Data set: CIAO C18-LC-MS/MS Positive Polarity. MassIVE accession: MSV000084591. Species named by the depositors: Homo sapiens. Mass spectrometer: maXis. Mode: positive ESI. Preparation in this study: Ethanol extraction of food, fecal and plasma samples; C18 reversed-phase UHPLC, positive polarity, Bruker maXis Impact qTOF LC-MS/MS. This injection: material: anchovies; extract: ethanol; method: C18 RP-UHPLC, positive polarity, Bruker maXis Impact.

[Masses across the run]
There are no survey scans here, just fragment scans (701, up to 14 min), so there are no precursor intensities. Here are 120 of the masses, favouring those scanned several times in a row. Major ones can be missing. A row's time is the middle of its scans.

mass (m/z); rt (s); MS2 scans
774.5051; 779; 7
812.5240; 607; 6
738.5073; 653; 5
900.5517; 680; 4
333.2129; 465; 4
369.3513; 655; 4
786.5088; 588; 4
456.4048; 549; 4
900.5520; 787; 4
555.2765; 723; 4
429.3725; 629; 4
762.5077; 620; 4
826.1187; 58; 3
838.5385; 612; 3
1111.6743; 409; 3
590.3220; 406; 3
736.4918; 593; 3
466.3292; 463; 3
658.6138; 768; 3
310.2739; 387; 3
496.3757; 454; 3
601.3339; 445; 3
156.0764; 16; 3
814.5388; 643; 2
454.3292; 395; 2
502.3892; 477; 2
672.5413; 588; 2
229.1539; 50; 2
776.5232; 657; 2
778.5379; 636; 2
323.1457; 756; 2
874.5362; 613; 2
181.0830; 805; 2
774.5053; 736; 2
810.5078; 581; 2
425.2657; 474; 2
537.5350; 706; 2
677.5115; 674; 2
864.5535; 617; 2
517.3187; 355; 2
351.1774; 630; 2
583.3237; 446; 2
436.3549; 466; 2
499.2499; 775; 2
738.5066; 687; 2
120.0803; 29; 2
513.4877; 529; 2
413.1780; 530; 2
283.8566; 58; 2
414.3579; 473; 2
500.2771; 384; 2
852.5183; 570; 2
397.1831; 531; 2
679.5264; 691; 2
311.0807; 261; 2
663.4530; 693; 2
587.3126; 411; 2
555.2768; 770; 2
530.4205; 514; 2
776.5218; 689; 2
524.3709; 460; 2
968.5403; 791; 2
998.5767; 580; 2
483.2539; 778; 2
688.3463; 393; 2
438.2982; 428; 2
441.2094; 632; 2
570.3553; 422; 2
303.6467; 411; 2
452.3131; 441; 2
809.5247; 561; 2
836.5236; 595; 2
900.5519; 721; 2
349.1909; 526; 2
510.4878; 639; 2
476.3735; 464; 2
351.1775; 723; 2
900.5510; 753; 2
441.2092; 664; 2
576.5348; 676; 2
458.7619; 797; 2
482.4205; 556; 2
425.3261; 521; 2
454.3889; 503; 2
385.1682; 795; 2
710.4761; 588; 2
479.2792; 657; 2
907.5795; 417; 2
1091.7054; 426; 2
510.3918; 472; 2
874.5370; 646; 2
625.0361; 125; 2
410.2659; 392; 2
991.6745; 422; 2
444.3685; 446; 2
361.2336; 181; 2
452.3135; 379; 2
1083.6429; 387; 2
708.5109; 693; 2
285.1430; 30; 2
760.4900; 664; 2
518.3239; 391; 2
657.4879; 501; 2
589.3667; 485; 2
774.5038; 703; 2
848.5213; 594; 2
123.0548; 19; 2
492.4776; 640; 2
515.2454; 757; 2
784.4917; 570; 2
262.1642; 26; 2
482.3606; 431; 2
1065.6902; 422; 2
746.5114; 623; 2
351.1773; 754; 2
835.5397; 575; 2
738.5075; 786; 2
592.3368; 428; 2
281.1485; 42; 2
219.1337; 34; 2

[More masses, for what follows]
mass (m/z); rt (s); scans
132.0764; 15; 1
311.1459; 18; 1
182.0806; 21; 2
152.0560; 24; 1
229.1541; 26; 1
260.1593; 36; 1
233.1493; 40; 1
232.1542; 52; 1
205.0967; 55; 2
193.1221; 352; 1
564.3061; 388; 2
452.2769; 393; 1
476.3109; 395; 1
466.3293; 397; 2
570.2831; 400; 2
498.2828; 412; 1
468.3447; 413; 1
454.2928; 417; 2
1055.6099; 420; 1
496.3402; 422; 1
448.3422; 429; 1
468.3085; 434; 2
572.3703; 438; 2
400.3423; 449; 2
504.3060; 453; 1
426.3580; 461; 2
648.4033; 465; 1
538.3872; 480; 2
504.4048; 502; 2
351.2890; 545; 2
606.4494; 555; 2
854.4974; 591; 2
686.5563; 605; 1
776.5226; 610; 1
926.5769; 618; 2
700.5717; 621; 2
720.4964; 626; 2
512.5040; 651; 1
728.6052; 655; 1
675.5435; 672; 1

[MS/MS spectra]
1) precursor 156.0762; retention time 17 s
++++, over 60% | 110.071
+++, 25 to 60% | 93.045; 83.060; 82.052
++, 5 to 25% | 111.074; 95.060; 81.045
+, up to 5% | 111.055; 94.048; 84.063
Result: Putatively histidine (C6H9N3O2, [M+H]+): OC(=O)C(N)Cc1cnc[nH]1 No standard was run, so an isomer is possible. Compound class: Organic acids and derivatives / Carboxylic acids and derivatives.
Peak formulas, by exact mass: 81.045: C4H5N2+ (*Cc1cnc[nH]1); 83.060: C4H7N2+ (*Cc1cnc[nH]1); 93.045: C5H5N2+ (CH5NO2 lost); 95.060: C5H7N2+ (CH3NO2 lost); 110.071: C5H8N3+ histidine immonium; 111.055: C5H7N2O+ (CH3NO lost)

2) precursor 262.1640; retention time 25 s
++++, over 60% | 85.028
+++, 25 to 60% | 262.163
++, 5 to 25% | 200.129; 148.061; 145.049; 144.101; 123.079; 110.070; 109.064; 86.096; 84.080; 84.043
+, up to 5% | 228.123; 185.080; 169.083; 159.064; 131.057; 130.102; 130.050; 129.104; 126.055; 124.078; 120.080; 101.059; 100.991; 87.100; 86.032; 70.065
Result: [M+H]+ of CAR 5:0;O, C12H23NO5 (rule-based lipid annotation). The places of the oxygens and of any double bond are not determined.
Peak formulas, by exact mass: 84.043: C4H6NO+; 84.080: C5H10N+; 85.028: C4H5O2+; 86.096: C5H12N+; 101.059: C5H9O2+; 109.064: C7H9O+; 123.079: C8H11O+; 130.050: C5H8NO3+; 144.101: C7H14NO2+; 145.049: C6H9O4+; 148.061: C5H10NO4+; 262.163: C12H24NO5+ precursor

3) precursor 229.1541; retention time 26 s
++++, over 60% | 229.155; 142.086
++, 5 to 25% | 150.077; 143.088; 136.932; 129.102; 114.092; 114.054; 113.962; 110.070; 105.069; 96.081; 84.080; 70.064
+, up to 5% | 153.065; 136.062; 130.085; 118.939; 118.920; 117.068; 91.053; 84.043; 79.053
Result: Tentatively Tmap, CC(C(=O)N1CCCC1C(=O)[O-])[N+](C)(C)C (C11H21N2O3, [M]+).
Peak formulas, by exact mass: 70.064: C4H8N+; 79.053: C6H7+; 84.080: C5H10N+; 96.081: C6H10N+; 105.069: C8H9+; 114.054: C5H8NO2+; 114.092: C6H12NO+; 129.102: C6H13N2O+; 130.085: C6H12NO2+ (C5H9NO lost); 142.086: C7H12NO2+ (C4H9NO lost); 229.155: C11H21N2O3+ precursor
Structure candidates for C11H20N2O3 [M]+, most likely first: Tmap, CC(C(=O)N1CCCC1C(=O)[O-])[N+](C)(C)C: 0.58; other: 0.42

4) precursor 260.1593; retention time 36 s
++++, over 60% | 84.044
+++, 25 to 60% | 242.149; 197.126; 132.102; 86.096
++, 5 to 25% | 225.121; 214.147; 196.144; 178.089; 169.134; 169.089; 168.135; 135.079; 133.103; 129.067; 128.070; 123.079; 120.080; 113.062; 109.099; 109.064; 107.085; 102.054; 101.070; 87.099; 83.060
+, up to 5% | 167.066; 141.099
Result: Tentatively Gln-Leu, CC(C)CC(NC(=O)C(N)CCC(N)=O)C(=O)O or a related isomer (C11H21N3O4, [M+H]+). Class: Carboxylic acids and derivatives.
Peak formulas, by exact mass: 83.060: C4H7N2+; 84.044: C4H6NO+; 86.096: C5H12N+; 101.070: C4H9N2O+; 102.054: C4H8NO2+; 107.085: C8H11+; 120.080: C8H10N+; 123.079: C6H9N3+•; 128.070: C6H10NO2+; 132.102: C6H14NO2+; 169.134: C9H17N2O+ (C2H5NO3 lost); 196.144: C10H18N3O+ (CH2O2 + H2O lost); 242.149: C11H20N3O3+ (H2O lost)

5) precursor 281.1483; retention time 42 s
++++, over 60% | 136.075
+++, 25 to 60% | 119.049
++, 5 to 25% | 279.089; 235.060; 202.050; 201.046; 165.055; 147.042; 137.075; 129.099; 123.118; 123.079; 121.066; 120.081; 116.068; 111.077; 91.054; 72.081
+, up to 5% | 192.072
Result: Likely Tyrosyl-Valine, CC(C)C(NC(=O)C(N)Cc1ccc(O)cc1)C(=O)O or a close isomer (C14H20N2O4, [M+H]+). Class: Carboxylic acids and derivatives. A better scan would help confirm this.
Peak formulas, by exact mass: 72.081: C4H10N+; 91.054: C7H7+; 119.049: C8H7O+; 120.081: C8H10N+; 136.075: C8H10NO+; 165.055: C9H9O3+

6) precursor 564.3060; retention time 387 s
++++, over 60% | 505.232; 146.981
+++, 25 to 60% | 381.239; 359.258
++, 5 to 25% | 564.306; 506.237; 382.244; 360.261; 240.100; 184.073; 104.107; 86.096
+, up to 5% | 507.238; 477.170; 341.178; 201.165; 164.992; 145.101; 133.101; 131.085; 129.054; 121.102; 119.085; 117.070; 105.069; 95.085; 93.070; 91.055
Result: Likely the lipid LPC 20:5 (C28H48NO7P, [M+Na]+).
Peak formulas, by exact mass: 86.096: C5H12N+; 104.107: C5H14NO+; 129.054: C6H9O3+; 131.085: C10H11+; 146.981: C2H5NaO4P+; 359.258: C23H35O3+; 505.232: C25H39NaO7P+ (C3H9N lost); 564.306: C28H48NNaO7P+ precursor

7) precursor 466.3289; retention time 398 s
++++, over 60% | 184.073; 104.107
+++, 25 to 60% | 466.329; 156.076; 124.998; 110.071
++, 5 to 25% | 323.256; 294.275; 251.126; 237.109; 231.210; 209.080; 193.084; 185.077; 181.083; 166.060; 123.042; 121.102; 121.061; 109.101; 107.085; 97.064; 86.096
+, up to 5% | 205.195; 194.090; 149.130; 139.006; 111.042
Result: Likely the lipid LPC O-15:1 (C23H48NO6P, [M+H]+).
Peak formulas, by exact mass: 86.096: C5H12N+; 97.064: C6H9O+; 104.107: C5H14NO+; 107.085: C8H11+; 109.101: C8H13+; 205.195: C15H25+; 231.210: C17H27+; 466.329: C23H49NO6P+ precursor

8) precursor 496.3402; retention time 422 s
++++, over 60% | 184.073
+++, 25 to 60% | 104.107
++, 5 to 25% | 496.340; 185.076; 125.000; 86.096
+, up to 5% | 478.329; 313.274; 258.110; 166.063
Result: Lipid: LPC 16:0 (C24H50NO7P, [M+H]+).
Peak formulas, by exact mass: 86.096: C5H12N+; 104.107: C5H14NO+; 125.000: C2H6O4P+; 313.274: C19H37O3+; 496.340: C24H51NO7P+ precursor

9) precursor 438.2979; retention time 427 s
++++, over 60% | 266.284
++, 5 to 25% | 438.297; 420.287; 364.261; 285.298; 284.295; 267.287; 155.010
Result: LPE O-16:1, C21H44NO6P, [M+H]+ (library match). The chain is known only by its carbons and double bonds. (ether lysophosphatidylethanolamine).
Peak formulas, by exact mass: 155.010: C3H8O5P+; 266.284: C18H36N+; 284.295: C18H38NO+; 364.261: C18H39NO4P+ (C3H6O2 lost); 420.287: C21H43NO5P+ (H2O lost); 438.297: C21H45NO6P+ precursor

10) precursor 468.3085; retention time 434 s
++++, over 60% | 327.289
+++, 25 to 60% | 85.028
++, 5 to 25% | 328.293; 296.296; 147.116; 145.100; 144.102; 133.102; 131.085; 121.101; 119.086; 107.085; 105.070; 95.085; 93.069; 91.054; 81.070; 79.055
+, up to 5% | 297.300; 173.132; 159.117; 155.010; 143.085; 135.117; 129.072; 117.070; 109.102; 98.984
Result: lysophosphatidylethanolamine; LPE 17:0; C22H46NO7P; [M+H]+.
Peak formulas, by exact mass: 79.055: C6H7+; 81.070: C6H9+; 85.028: C4H5O2+; 91.054: C7H7+; 93.069: C7H9+; 95.085: C7H11+; 105.070: C8H9+; 107.085: C8H11+; 109.102: C8H13+; 117.070: C9H9+; 119.086: C9H11+; 121.101: C9H13+; 131.085: C10H11+; 133.102: C10H13+; 144.102: C7H14NO2+; 145.100: C11H13+; 147.116: C11H15+; 155.010: C3H8O5P+; 159.117: C12H15+; 173.132: C13H17+; 327.289: C20H39O3+

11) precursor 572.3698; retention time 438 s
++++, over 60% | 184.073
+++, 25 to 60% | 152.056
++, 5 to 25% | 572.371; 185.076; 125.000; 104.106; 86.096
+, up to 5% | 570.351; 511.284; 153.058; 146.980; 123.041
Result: Lipid LPC 22:4 (C30H54NO7P, [M+H]+); chains and positions are not fixed.
Peak formulas, by exact mass: 86.096: C5H12N+; 104.106: C5H14NO+; 125.000: C2H6O4P+; 572.371: C30H55NO7P+ precursor

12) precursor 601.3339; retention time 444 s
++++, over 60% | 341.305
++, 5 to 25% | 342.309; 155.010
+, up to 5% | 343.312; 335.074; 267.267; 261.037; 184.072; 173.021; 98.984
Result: Likely the lipid LPI 18:0 (C27H53O12P, [M+H]+).
Peak formulas, by exact mass: 155.010: C3H8O5P+; 341.305: C21H41O3+

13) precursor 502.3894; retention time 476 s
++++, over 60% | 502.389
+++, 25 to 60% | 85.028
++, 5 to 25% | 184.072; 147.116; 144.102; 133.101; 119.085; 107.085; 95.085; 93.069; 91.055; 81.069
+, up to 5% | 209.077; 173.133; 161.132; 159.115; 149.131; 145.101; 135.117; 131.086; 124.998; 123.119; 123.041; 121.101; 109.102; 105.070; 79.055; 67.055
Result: Lipid: CAR 24:5 (C31H51NO4, [M+H]+).
Peak formulas, by exact mass: 67.055: C5H7+; 79.055: C6H7+; 81.069: C6H9+; 85.028: C4H5O2+; 93.069: C7H9+; 95.085: C7H11+; 105.070: C8H9+; 107.085: C8H11+; 109.102: C8H13+; 119.085: C9H11+; 121.101: C9H13+; 131.086: C10H11+; 133.101: C10H13+; 135.117: C10H15+; 144.102: C7H14NO2+; 145.101: C11H13+; 147.116: C11H15+; 161.132: C12H17+; 502.389: C31H52NO4+ precursor

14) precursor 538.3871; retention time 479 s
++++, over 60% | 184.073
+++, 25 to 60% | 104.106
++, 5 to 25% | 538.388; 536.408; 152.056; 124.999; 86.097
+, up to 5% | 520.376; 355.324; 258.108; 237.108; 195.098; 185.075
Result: Level 3: LPC 19:0 | C27H56NO7P | [M+H]+.
Peak formulas, by exact mass: 104.106: C5H14NO+; 124.999: C2H6O4P+; 538.388: C27H57NO7P+ precursor

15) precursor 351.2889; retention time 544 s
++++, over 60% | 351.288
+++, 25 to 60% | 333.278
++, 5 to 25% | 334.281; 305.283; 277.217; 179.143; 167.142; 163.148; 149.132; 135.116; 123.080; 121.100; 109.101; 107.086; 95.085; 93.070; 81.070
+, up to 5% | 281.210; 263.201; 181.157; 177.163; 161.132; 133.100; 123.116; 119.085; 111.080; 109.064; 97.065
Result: Tentatively 3,4-Dimethyl-5-pentyl-2-furanundecanoic acid, CCCCCc1oc(CCCCCCCCCCC(=O)O)c(C)c1C or a related isomer (C22H38O3, [M+H]+).
Peak formulas, by exact mass: 81.070: C6H9+; 93.070: C7H9+; 95.085: C7H11+; 97.065: C6H9O+; 107.086: C8H11+; 109.064: C7H9O+; 109.101: C8H13+; 111.080: C7H11O+; 119.085: C9H11+; 121.100: C9H13+; 123.080: C8H11O+; 123.116: C9H15+; 133.100: C10H13+; 135.116: C10H15+; 149.132: C11H17+; 161.132: C12H17+; 163.148: C12H19+; 167.142: C11H19O+; 177.163: C13H21+; 179.143: C12H19O+; 263.201: C17H27O2+ (C5H12O lost); 281.210: C17H29O3+ (C5H10 lost); 305.283: C21H37O+ (CH2O2 lost); 333.278: C22H37O2+ (H2O lost); 351.288: C22H39O3+ precursor
Structure candidates for C22H38O3 [M+H]+, most likely first: 3,4-Dimethyl-5-pentyl-2-furanundecanoic acid, CCCCCc1oc(CCCCCCCCCCC(=O)O)c(C)c1C: 0.41; 11-(5-hexyl-4-methylfuran-2-yl)undecanoic acid, CCCCCCc1oc(CCCCCCCCCCC(=O)O)cc1C: 0.04; other: 0.55

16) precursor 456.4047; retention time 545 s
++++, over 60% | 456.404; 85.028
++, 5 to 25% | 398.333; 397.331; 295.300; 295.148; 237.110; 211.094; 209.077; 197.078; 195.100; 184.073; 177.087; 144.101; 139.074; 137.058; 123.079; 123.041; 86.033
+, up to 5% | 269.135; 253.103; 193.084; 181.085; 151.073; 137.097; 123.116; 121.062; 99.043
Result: Level 3: CAR 20:0 | C27H53NO4 | [M+H]+. The spectrum gives chain length, not branching or attachment site.
Peak formulas, by exact mass: 85.028: C4H5O2+; 99.043: C5H7O2+; 123.116: C9H15+; 137.097: C9H13O+; 144.101: C7H14NO2+; 181.085: C10H13O3+; 195.100: C11H15O3+; 397.331: C24H45O4+ (C3H9N lost); 456.404: C27H54NO4+ precursor

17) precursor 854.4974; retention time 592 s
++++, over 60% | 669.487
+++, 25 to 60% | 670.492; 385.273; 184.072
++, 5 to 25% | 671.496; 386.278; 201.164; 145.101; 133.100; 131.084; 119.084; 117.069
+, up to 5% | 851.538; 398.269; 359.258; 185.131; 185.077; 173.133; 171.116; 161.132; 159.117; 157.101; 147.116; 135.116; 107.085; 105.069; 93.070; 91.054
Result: Fragments are those of a phosphatidylserine. Mass fits PS 42:11, C48H72NO10P, as [M+H]+. Sum composition; the individual chains are not resolved.
Peak formulas, by exact mass: 91.054: C7H7+; 117.069: C9H9+; 119.084: C9H11+; 131.084: C10H11+; 133.100: C10H13+; 145.101: C11H13+; 147.116: C11H15+; 201.164: C15H21+; 359.258: C23H35O3+; 385.273: C25H37O3+; 669.487: C45H65O4+

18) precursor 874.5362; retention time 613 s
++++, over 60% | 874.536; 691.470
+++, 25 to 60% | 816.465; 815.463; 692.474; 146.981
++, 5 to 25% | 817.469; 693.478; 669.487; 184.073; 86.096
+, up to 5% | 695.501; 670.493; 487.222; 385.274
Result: Lipid PC 42:11 (C50H78NO8P, [M+Na]+); chains and positions are not fixed.
Peak formulas, by exact mass: 86.096: C5H12N+; 146.981: C2H5NaO4P+; 669.487: C45H65O4+; 815.463: C47H69NaO8P+ (C3H9N lost); 816.465: C47H70NaO8P+•; 874.536: C50H78NNaO8P+ precursor

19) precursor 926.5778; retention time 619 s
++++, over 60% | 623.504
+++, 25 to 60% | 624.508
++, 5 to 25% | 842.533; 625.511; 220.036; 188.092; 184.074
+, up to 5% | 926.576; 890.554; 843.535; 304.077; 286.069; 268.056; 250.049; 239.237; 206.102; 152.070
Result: Tentatively CCC=CCC=CCC=CCC=CCC=CCC=CCCC(=O)OC(COC(=O)CCCCCCCCCCCCCCC)COP(=O)(O)OCCNCC1(O)OCC(O)C(O)C1O or a related isomer (C49H84NO13P, [M+H]+). Class: Glycerophospholipids.
Peak formulas, by exact mass: 188.092: C8H14NO4+; 220.036: C7H11NO5P+; 304.077: C8H19NO9P+; 623.504: C41H67O4+; 842.533: C48H77NO9P+; 926.576: C49H85NO13P+ precursor

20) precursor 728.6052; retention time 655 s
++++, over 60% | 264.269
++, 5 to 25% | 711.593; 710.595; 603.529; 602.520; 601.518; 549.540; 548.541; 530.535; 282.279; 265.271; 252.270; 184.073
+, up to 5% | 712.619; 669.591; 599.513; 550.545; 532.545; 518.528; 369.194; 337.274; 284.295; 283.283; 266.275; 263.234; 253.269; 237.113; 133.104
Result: Lipid: HexCer 18:1;O2/18:0 (C42H81NO8, [M+H]+).
Peak formulas, by exact mass: 264.269: C18H34N+; 282.279: C18H36NO+; 549.540: C40H69+; 601.518: C39H69O4+

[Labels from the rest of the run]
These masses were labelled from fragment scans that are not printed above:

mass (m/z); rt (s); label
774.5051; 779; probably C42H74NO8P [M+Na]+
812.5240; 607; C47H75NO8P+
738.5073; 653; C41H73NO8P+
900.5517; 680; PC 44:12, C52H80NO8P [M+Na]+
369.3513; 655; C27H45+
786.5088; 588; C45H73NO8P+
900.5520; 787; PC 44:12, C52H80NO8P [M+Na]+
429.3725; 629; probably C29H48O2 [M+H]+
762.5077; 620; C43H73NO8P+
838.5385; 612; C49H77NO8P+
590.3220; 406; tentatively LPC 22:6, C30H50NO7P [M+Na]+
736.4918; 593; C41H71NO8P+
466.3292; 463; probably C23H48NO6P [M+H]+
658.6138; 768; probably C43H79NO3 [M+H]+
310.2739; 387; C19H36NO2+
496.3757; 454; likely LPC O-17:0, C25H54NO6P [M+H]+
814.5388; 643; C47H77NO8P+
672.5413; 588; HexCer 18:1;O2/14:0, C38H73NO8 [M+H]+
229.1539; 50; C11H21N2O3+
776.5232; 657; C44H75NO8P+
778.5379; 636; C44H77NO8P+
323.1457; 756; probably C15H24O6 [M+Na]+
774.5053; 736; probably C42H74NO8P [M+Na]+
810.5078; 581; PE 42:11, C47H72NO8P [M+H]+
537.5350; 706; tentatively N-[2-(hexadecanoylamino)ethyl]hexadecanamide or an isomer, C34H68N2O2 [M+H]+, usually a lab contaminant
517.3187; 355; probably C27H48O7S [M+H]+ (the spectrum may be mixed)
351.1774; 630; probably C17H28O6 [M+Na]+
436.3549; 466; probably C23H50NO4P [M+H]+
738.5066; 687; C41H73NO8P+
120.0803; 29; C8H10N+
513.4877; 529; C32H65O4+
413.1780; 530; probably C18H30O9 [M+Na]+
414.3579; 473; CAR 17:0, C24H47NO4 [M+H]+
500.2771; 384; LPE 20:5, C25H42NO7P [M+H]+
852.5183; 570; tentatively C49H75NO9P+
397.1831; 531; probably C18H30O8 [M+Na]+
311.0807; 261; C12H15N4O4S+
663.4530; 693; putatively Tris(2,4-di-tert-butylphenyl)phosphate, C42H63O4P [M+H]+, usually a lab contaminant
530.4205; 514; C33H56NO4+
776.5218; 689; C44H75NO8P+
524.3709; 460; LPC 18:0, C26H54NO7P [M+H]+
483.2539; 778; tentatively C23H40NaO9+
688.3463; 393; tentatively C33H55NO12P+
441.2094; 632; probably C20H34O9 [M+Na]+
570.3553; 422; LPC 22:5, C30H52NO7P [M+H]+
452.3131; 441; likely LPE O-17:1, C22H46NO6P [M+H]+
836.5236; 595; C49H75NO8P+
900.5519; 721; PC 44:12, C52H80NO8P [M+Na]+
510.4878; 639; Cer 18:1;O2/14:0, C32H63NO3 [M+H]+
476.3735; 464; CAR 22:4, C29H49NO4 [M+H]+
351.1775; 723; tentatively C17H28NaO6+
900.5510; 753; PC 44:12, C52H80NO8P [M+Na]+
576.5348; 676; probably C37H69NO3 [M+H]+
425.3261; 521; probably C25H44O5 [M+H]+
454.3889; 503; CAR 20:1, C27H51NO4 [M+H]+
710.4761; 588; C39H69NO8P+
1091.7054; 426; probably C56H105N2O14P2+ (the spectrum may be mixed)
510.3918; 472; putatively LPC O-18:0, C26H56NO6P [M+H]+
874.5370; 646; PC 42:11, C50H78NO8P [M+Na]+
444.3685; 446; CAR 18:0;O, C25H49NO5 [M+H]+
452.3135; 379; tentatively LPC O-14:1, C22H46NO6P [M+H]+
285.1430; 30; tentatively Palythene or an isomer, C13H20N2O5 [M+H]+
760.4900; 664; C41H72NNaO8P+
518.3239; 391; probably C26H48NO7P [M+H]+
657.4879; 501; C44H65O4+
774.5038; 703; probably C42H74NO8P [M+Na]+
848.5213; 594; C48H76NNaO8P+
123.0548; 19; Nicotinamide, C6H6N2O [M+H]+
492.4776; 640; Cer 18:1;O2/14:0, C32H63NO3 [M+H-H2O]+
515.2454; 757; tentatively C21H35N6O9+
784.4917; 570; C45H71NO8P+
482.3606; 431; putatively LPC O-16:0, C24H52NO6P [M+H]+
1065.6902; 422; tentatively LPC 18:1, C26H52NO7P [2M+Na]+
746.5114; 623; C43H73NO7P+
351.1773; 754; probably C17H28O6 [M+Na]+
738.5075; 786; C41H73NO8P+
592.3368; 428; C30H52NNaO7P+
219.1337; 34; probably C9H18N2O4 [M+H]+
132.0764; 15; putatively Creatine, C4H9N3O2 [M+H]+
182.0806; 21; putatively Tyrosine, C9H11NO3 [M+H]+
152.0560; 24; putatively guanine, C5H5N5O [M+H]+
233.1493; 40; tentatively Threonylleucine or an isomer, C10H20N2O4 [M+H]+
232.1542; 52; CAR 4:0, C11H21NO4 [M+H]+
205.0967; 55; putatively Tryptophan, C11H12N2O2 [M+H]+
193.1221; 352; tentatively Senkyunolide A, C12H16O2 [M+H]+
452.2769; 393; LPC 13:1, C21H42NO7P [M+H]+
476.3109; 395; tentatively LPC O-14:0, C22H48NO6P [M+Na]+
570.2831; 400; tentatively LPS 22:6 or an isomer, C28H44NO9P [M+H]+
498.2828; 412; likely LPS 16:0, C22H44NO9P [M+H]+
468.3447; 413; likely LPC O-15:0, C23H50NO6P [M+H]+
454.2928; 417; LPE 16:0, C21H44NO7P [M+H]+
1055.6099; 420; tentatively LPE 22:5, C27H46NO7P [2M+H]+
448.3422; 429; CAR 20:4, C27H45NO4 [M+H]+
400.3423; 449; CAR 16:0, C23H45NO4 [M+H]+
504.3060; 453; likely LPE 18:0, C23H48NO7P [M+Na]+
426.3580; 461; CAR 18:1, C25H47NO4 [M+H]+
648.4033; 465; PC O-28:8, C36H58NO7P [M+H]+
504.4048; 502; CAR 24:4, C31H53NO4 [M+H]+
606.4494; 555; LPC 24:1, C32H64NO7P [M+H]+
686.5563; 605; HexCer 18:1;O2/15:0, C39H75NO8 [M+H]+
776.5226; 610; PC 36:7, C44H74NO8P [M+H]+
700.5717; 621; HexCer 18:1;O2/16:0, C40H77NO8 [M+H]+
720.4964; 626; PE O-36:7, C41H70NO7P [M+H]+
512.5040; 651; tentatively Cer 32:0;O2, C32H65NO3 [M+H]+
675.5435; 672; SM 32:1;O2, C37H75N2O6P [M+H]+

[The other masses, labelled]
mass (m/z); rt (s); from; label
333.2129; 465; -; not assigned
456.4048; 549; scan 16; CAR 20:0, C27H53NO4 [M+H]+
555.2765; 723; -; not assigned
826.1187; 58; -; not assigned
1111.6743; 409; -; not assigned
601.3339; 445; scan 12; likely LPI 18:0, C27H53O12P [M+H]+
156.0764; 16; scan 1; putatively histidine, C6H9N3O2 [M+H]+
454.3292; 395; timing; probably [M+H]+ of the molecule that gives 476.3109 (tentatively LPC O-14:0)
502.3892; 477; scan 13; CAR 24:5, C31H51NO4 [M+H]+
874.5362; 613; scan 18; PC 42:11, C50H78NO8P [M+Na]+
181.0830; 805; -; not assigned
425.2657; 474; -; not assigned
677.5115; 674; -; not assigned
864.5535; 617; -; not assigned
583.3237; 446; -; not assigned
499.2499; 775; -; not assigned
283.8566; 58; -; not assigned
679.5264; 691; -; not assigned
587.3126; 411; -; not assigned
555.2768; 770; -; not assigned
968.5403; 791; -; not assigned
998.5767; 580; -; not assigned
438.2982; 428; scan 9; putatively LPE O-16:1, C21H44NO6P [M+H]+
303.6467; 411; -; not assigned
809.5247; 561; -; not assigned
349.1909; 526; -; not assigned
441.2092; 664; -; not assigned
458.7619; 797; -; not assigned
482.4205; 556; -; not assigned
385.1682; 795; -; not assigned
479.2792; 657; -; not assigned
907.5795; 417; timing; probably [2M+H]+ of the molecule that gives 454.2928 (LPE 16:0)
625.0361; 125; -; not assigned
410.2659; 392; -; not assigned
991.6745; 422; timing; probably [2M+H]+ of the molecule that gives 496.3402 (LPC 16:0)
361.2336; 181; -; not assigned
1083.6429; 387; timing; probably [2M+H]+ of the molecule that gives 564.3061 (likely LPC 20:5)
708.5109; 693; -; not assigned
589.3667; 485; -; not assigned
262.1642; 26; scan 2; CAR 5:0;O, C12H23NO5 [M+H]+
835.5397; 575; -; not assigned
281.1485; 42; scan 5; likely Tyrosyl-Valine or an isomer, C14H20N2O4 [M+H]+
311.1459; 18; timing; probably [2M+H]+ of the molecule that gives 156.0764 (putatively histidine)
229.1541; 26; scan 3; tentatively Tmap, C11H21N2O3 [M]+
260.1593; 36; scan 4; tentatively Gln-Leu or an isomer, C11H21N3O4 [M+H]+
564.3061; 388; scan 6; likely LPC 20:5, C28H48NO7P [M+Na]+
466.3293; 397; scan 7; likely LPC O-15:1, C23H48NO6P [M+H]+
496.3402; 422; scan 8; LPC 16:0, C24H50NO7P [M+H]+
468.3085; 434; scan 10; LPE 17:0, C22H46NO7P [M+H]+
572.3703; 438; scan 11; LPC 22:4, C30H54NO7P [M+H]+
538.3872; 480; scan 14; LPC 19:0, C27H56NO7P [M+H]+
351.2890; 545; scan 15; tentatively 3,4-Dimethyl-5-pentyl-2-furanundecanoic acid or an isomer, C22H38O3 [M+H]+
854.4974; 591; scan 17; PS 42:11, C48H72NO10P [M+H]+
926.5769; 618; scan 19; tentatively CCC=CCC=CCC=CCC=CCC=CCC=CCCC(=O)OC(COC(=O)CCCCCCCCCCCCCCC)COP(=O)(O)OCCNCC1(O)OCC(O)C(O)C1O or an isomer, C49H84NO13P [M+H]+
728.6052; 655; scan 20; HexCer 18:1;O2/18:0, C42H81NO8 [M+H]+

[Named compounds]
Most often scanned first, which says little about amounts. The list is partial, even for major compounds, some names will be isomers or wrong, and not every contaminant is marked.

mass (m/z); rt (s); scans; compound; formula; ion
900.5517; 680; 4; PC 44:12; C52H80NO8P; [M+Na]+
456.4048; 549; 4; CAR 20:0; C27H53NO4; [M+H]+
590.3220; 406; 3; tentatively LPC 22:6; C30H50NO7P; [M+Na]+
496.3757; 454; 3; likely LPC O-17:0; C25H54NO6P; [M+H]+
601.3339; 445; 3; likely LPI 18:0; C27H53O12P; [M+H]+
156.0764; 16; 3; putatively histidine; C6H9N3O2; [M+H]+
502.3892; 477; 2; CAR 24:5; C31H51NO4; [M+H]+
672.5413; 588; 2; HexCer 18:1;O2/14:0; C38H73NO8; [M+H]+
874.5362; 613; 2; PC 42:11; C50H78NO8P; [M+Na]+
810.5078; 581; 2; PE 42:11; C47H72NO8P; [M+H]+
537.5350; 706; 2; tentatively N-[2-(hexadecanoylamino)ethyl]hexadecanamide or an isomer, usually a lab contaminant; C34H68N2O2; [M+H]+
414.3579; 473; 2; CAR 17:0; C24H47NO4; [M+H]+
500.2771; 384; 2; LPE 20:5; C25H42NO7P; [M+H]+
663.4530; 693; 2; putatively Tris(2,4-di-tert-butylphenyl)phosphate, usually a lab contaminant; C42H63O4P; [M+H]+
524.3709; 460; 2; LPC 18:0; C26H54NO7P; [M+H]+
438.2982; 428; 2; putatively LPE O-16:1; C21H44NO6P; [M+H]+
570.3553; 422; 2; LPC 22:5; C30H52NO7P; [M+H]+
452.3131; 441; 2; likely LPE O-17:1; C22H46NO6P; [M+H]+
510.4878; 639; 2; Cer 18:1;O2/14:0; C32H63NO3; [M+H]+
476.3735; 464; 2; CAR 22:4; C29H49NO4; [M+H]+
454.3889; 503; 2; CAR 20:1; C27H51NO4; [M+H]+
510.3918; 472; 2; putatively LPC O-18:0; C26H56NO6P; [M+H]+
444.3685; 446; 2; CAR 18:0;O; C25H49NO5; [M+H]+
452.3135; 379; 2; tentatively LPC O-14:1; C22H46NO6P; [M+H]+
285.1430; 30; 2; tentatively Palythene or an isomer; C13H20N2O5; [M+H]+
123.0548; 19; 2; Nicotinamide; C6H6N2O; [M+H]+
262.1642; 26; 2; CAR 5:0;O; C12H23NO5; [M+H]+
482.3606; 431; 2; putatively LPC O-16:0; C24H52NO6P; [M+H]+
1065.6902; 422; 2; tentatively LPC 18:1; C26H52NO7P; [2M+Na]+
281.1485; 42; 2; likely Tyrosyl-Valine or an isomer; C14H20N2O4; [M+H]+
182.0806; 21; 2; putatively Tyrosine; C9H11NO3; [M+H]+
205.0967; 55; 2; putatively Tryptophan; C11H12N2O2; [M+H]+
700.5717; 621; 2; HexCer 18:1;O2/16:0; C40H77NO8; [M+H]+
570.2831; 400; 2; tentatively LPS 22:6 or an isomer; C28H44NO9P; [M+H]+
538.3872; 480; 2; LPC 19:0; C27H56NO7P; [M+H]+
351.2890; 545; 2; tentatively 3,4-Dimethyl-5-pentyl-2-furanundecanoic acid or an isomer; C22H38O3; [M+H]+
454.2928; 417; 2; LPE 16:0; C21H44NO7P; [M+H]+
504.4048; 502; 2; CAR 24:4; C31H53NO4; [M+H]+
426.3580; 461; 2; CAR 18:1; C25H47NO4; [M+H]+
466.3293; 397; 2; likely LPC O-15:1; C23H48NO6P; [M+H]+
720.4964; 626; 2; PE O-36:7; C41H70NO7P; [M+H]+
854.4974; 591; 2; PS 42:11; C48H72NO10P; [M+H]+
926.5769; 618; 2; tentatively CCC=CCC=CCC=CCC=CCC=CCC=CCCC(=O)OC(COC(=O)CCCCCCCCCCCCCCC)COP(=O)(O)OCCNCC1(O)OCC(O)C(O)C1O or an isomer; C49H84NO13P; [M+H]+
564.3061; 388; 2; likely LPC 20:5; C28H48NO7P; [M+Na]+
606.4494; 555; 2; LPC 24:1; C32H64NO7P; [M+H]+
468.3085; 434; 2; LPE 17:0; C22H46NO7P; [M+H]+
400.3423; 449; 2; CAR 16:0; C23H45NO4; [M+H]+
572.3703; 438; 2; LPC 22:4; C30H54NO7P; [M+H]+
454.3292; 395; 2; tentatively LPC O-14:0; C22H48NO6P; probably [M+H]+
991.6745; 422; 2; LPC 16:0; C24H50NO7P; probably [2M+H]+
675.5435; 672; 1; SM 32:1;O2; C37H75N2O6P; [M+H]+
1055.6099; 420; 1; tentatively LPE 22:5; C27H46NO7P; [2M+H]+
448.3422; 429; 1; CAR 20:4; C27H45NO4; [M+H]+
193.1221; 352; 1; tentatively Senkyunolide A; C12H16O2; [M+H]+
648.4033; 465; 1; PC O-28:8; C36H58NO7P; [M+H]+
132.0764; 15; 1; putatively Creatine; C4H9N3O2; [M+H]+
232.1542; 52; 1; CAR 4:0; C11H21NO4; [M+H]+
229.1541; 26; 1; tentatively Tmap; C11H21N2O3; [M]+
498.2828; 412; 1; likely LPS 16:0; C22H44NO9P; [M+H]+
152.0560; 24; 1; putatively guanine; C5H5N5O; [M+H]+
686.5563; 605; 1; HexCer 18:1;O2/15:0; C39H75NO8; [M+H]+
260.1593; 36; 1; tentatively Gln-Leu or an isomer; C11H21N3O4; [M+H]+
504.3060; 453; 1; likely LPE 18:0; C23H48NO7P; [M+Na]+
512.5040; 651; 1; tentatively Cer 32:0;O2; C32H65NO3; [M+H]+
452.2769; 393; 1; LPC 13:1; C21H42NO7P; [M+H]+
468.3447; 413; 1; likely LPC O-15:0; C23H50NO6P; [M+H]+
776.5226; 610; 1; PC 36:7; C44H74NO8P; [M+H]+
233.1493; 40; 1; tentatively Threonylleucine or an isomer; C10H20N2O4; [M+H]+
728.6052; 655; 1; HexCer 18:1;O2/18:0; C42H81NO8; [M+H]+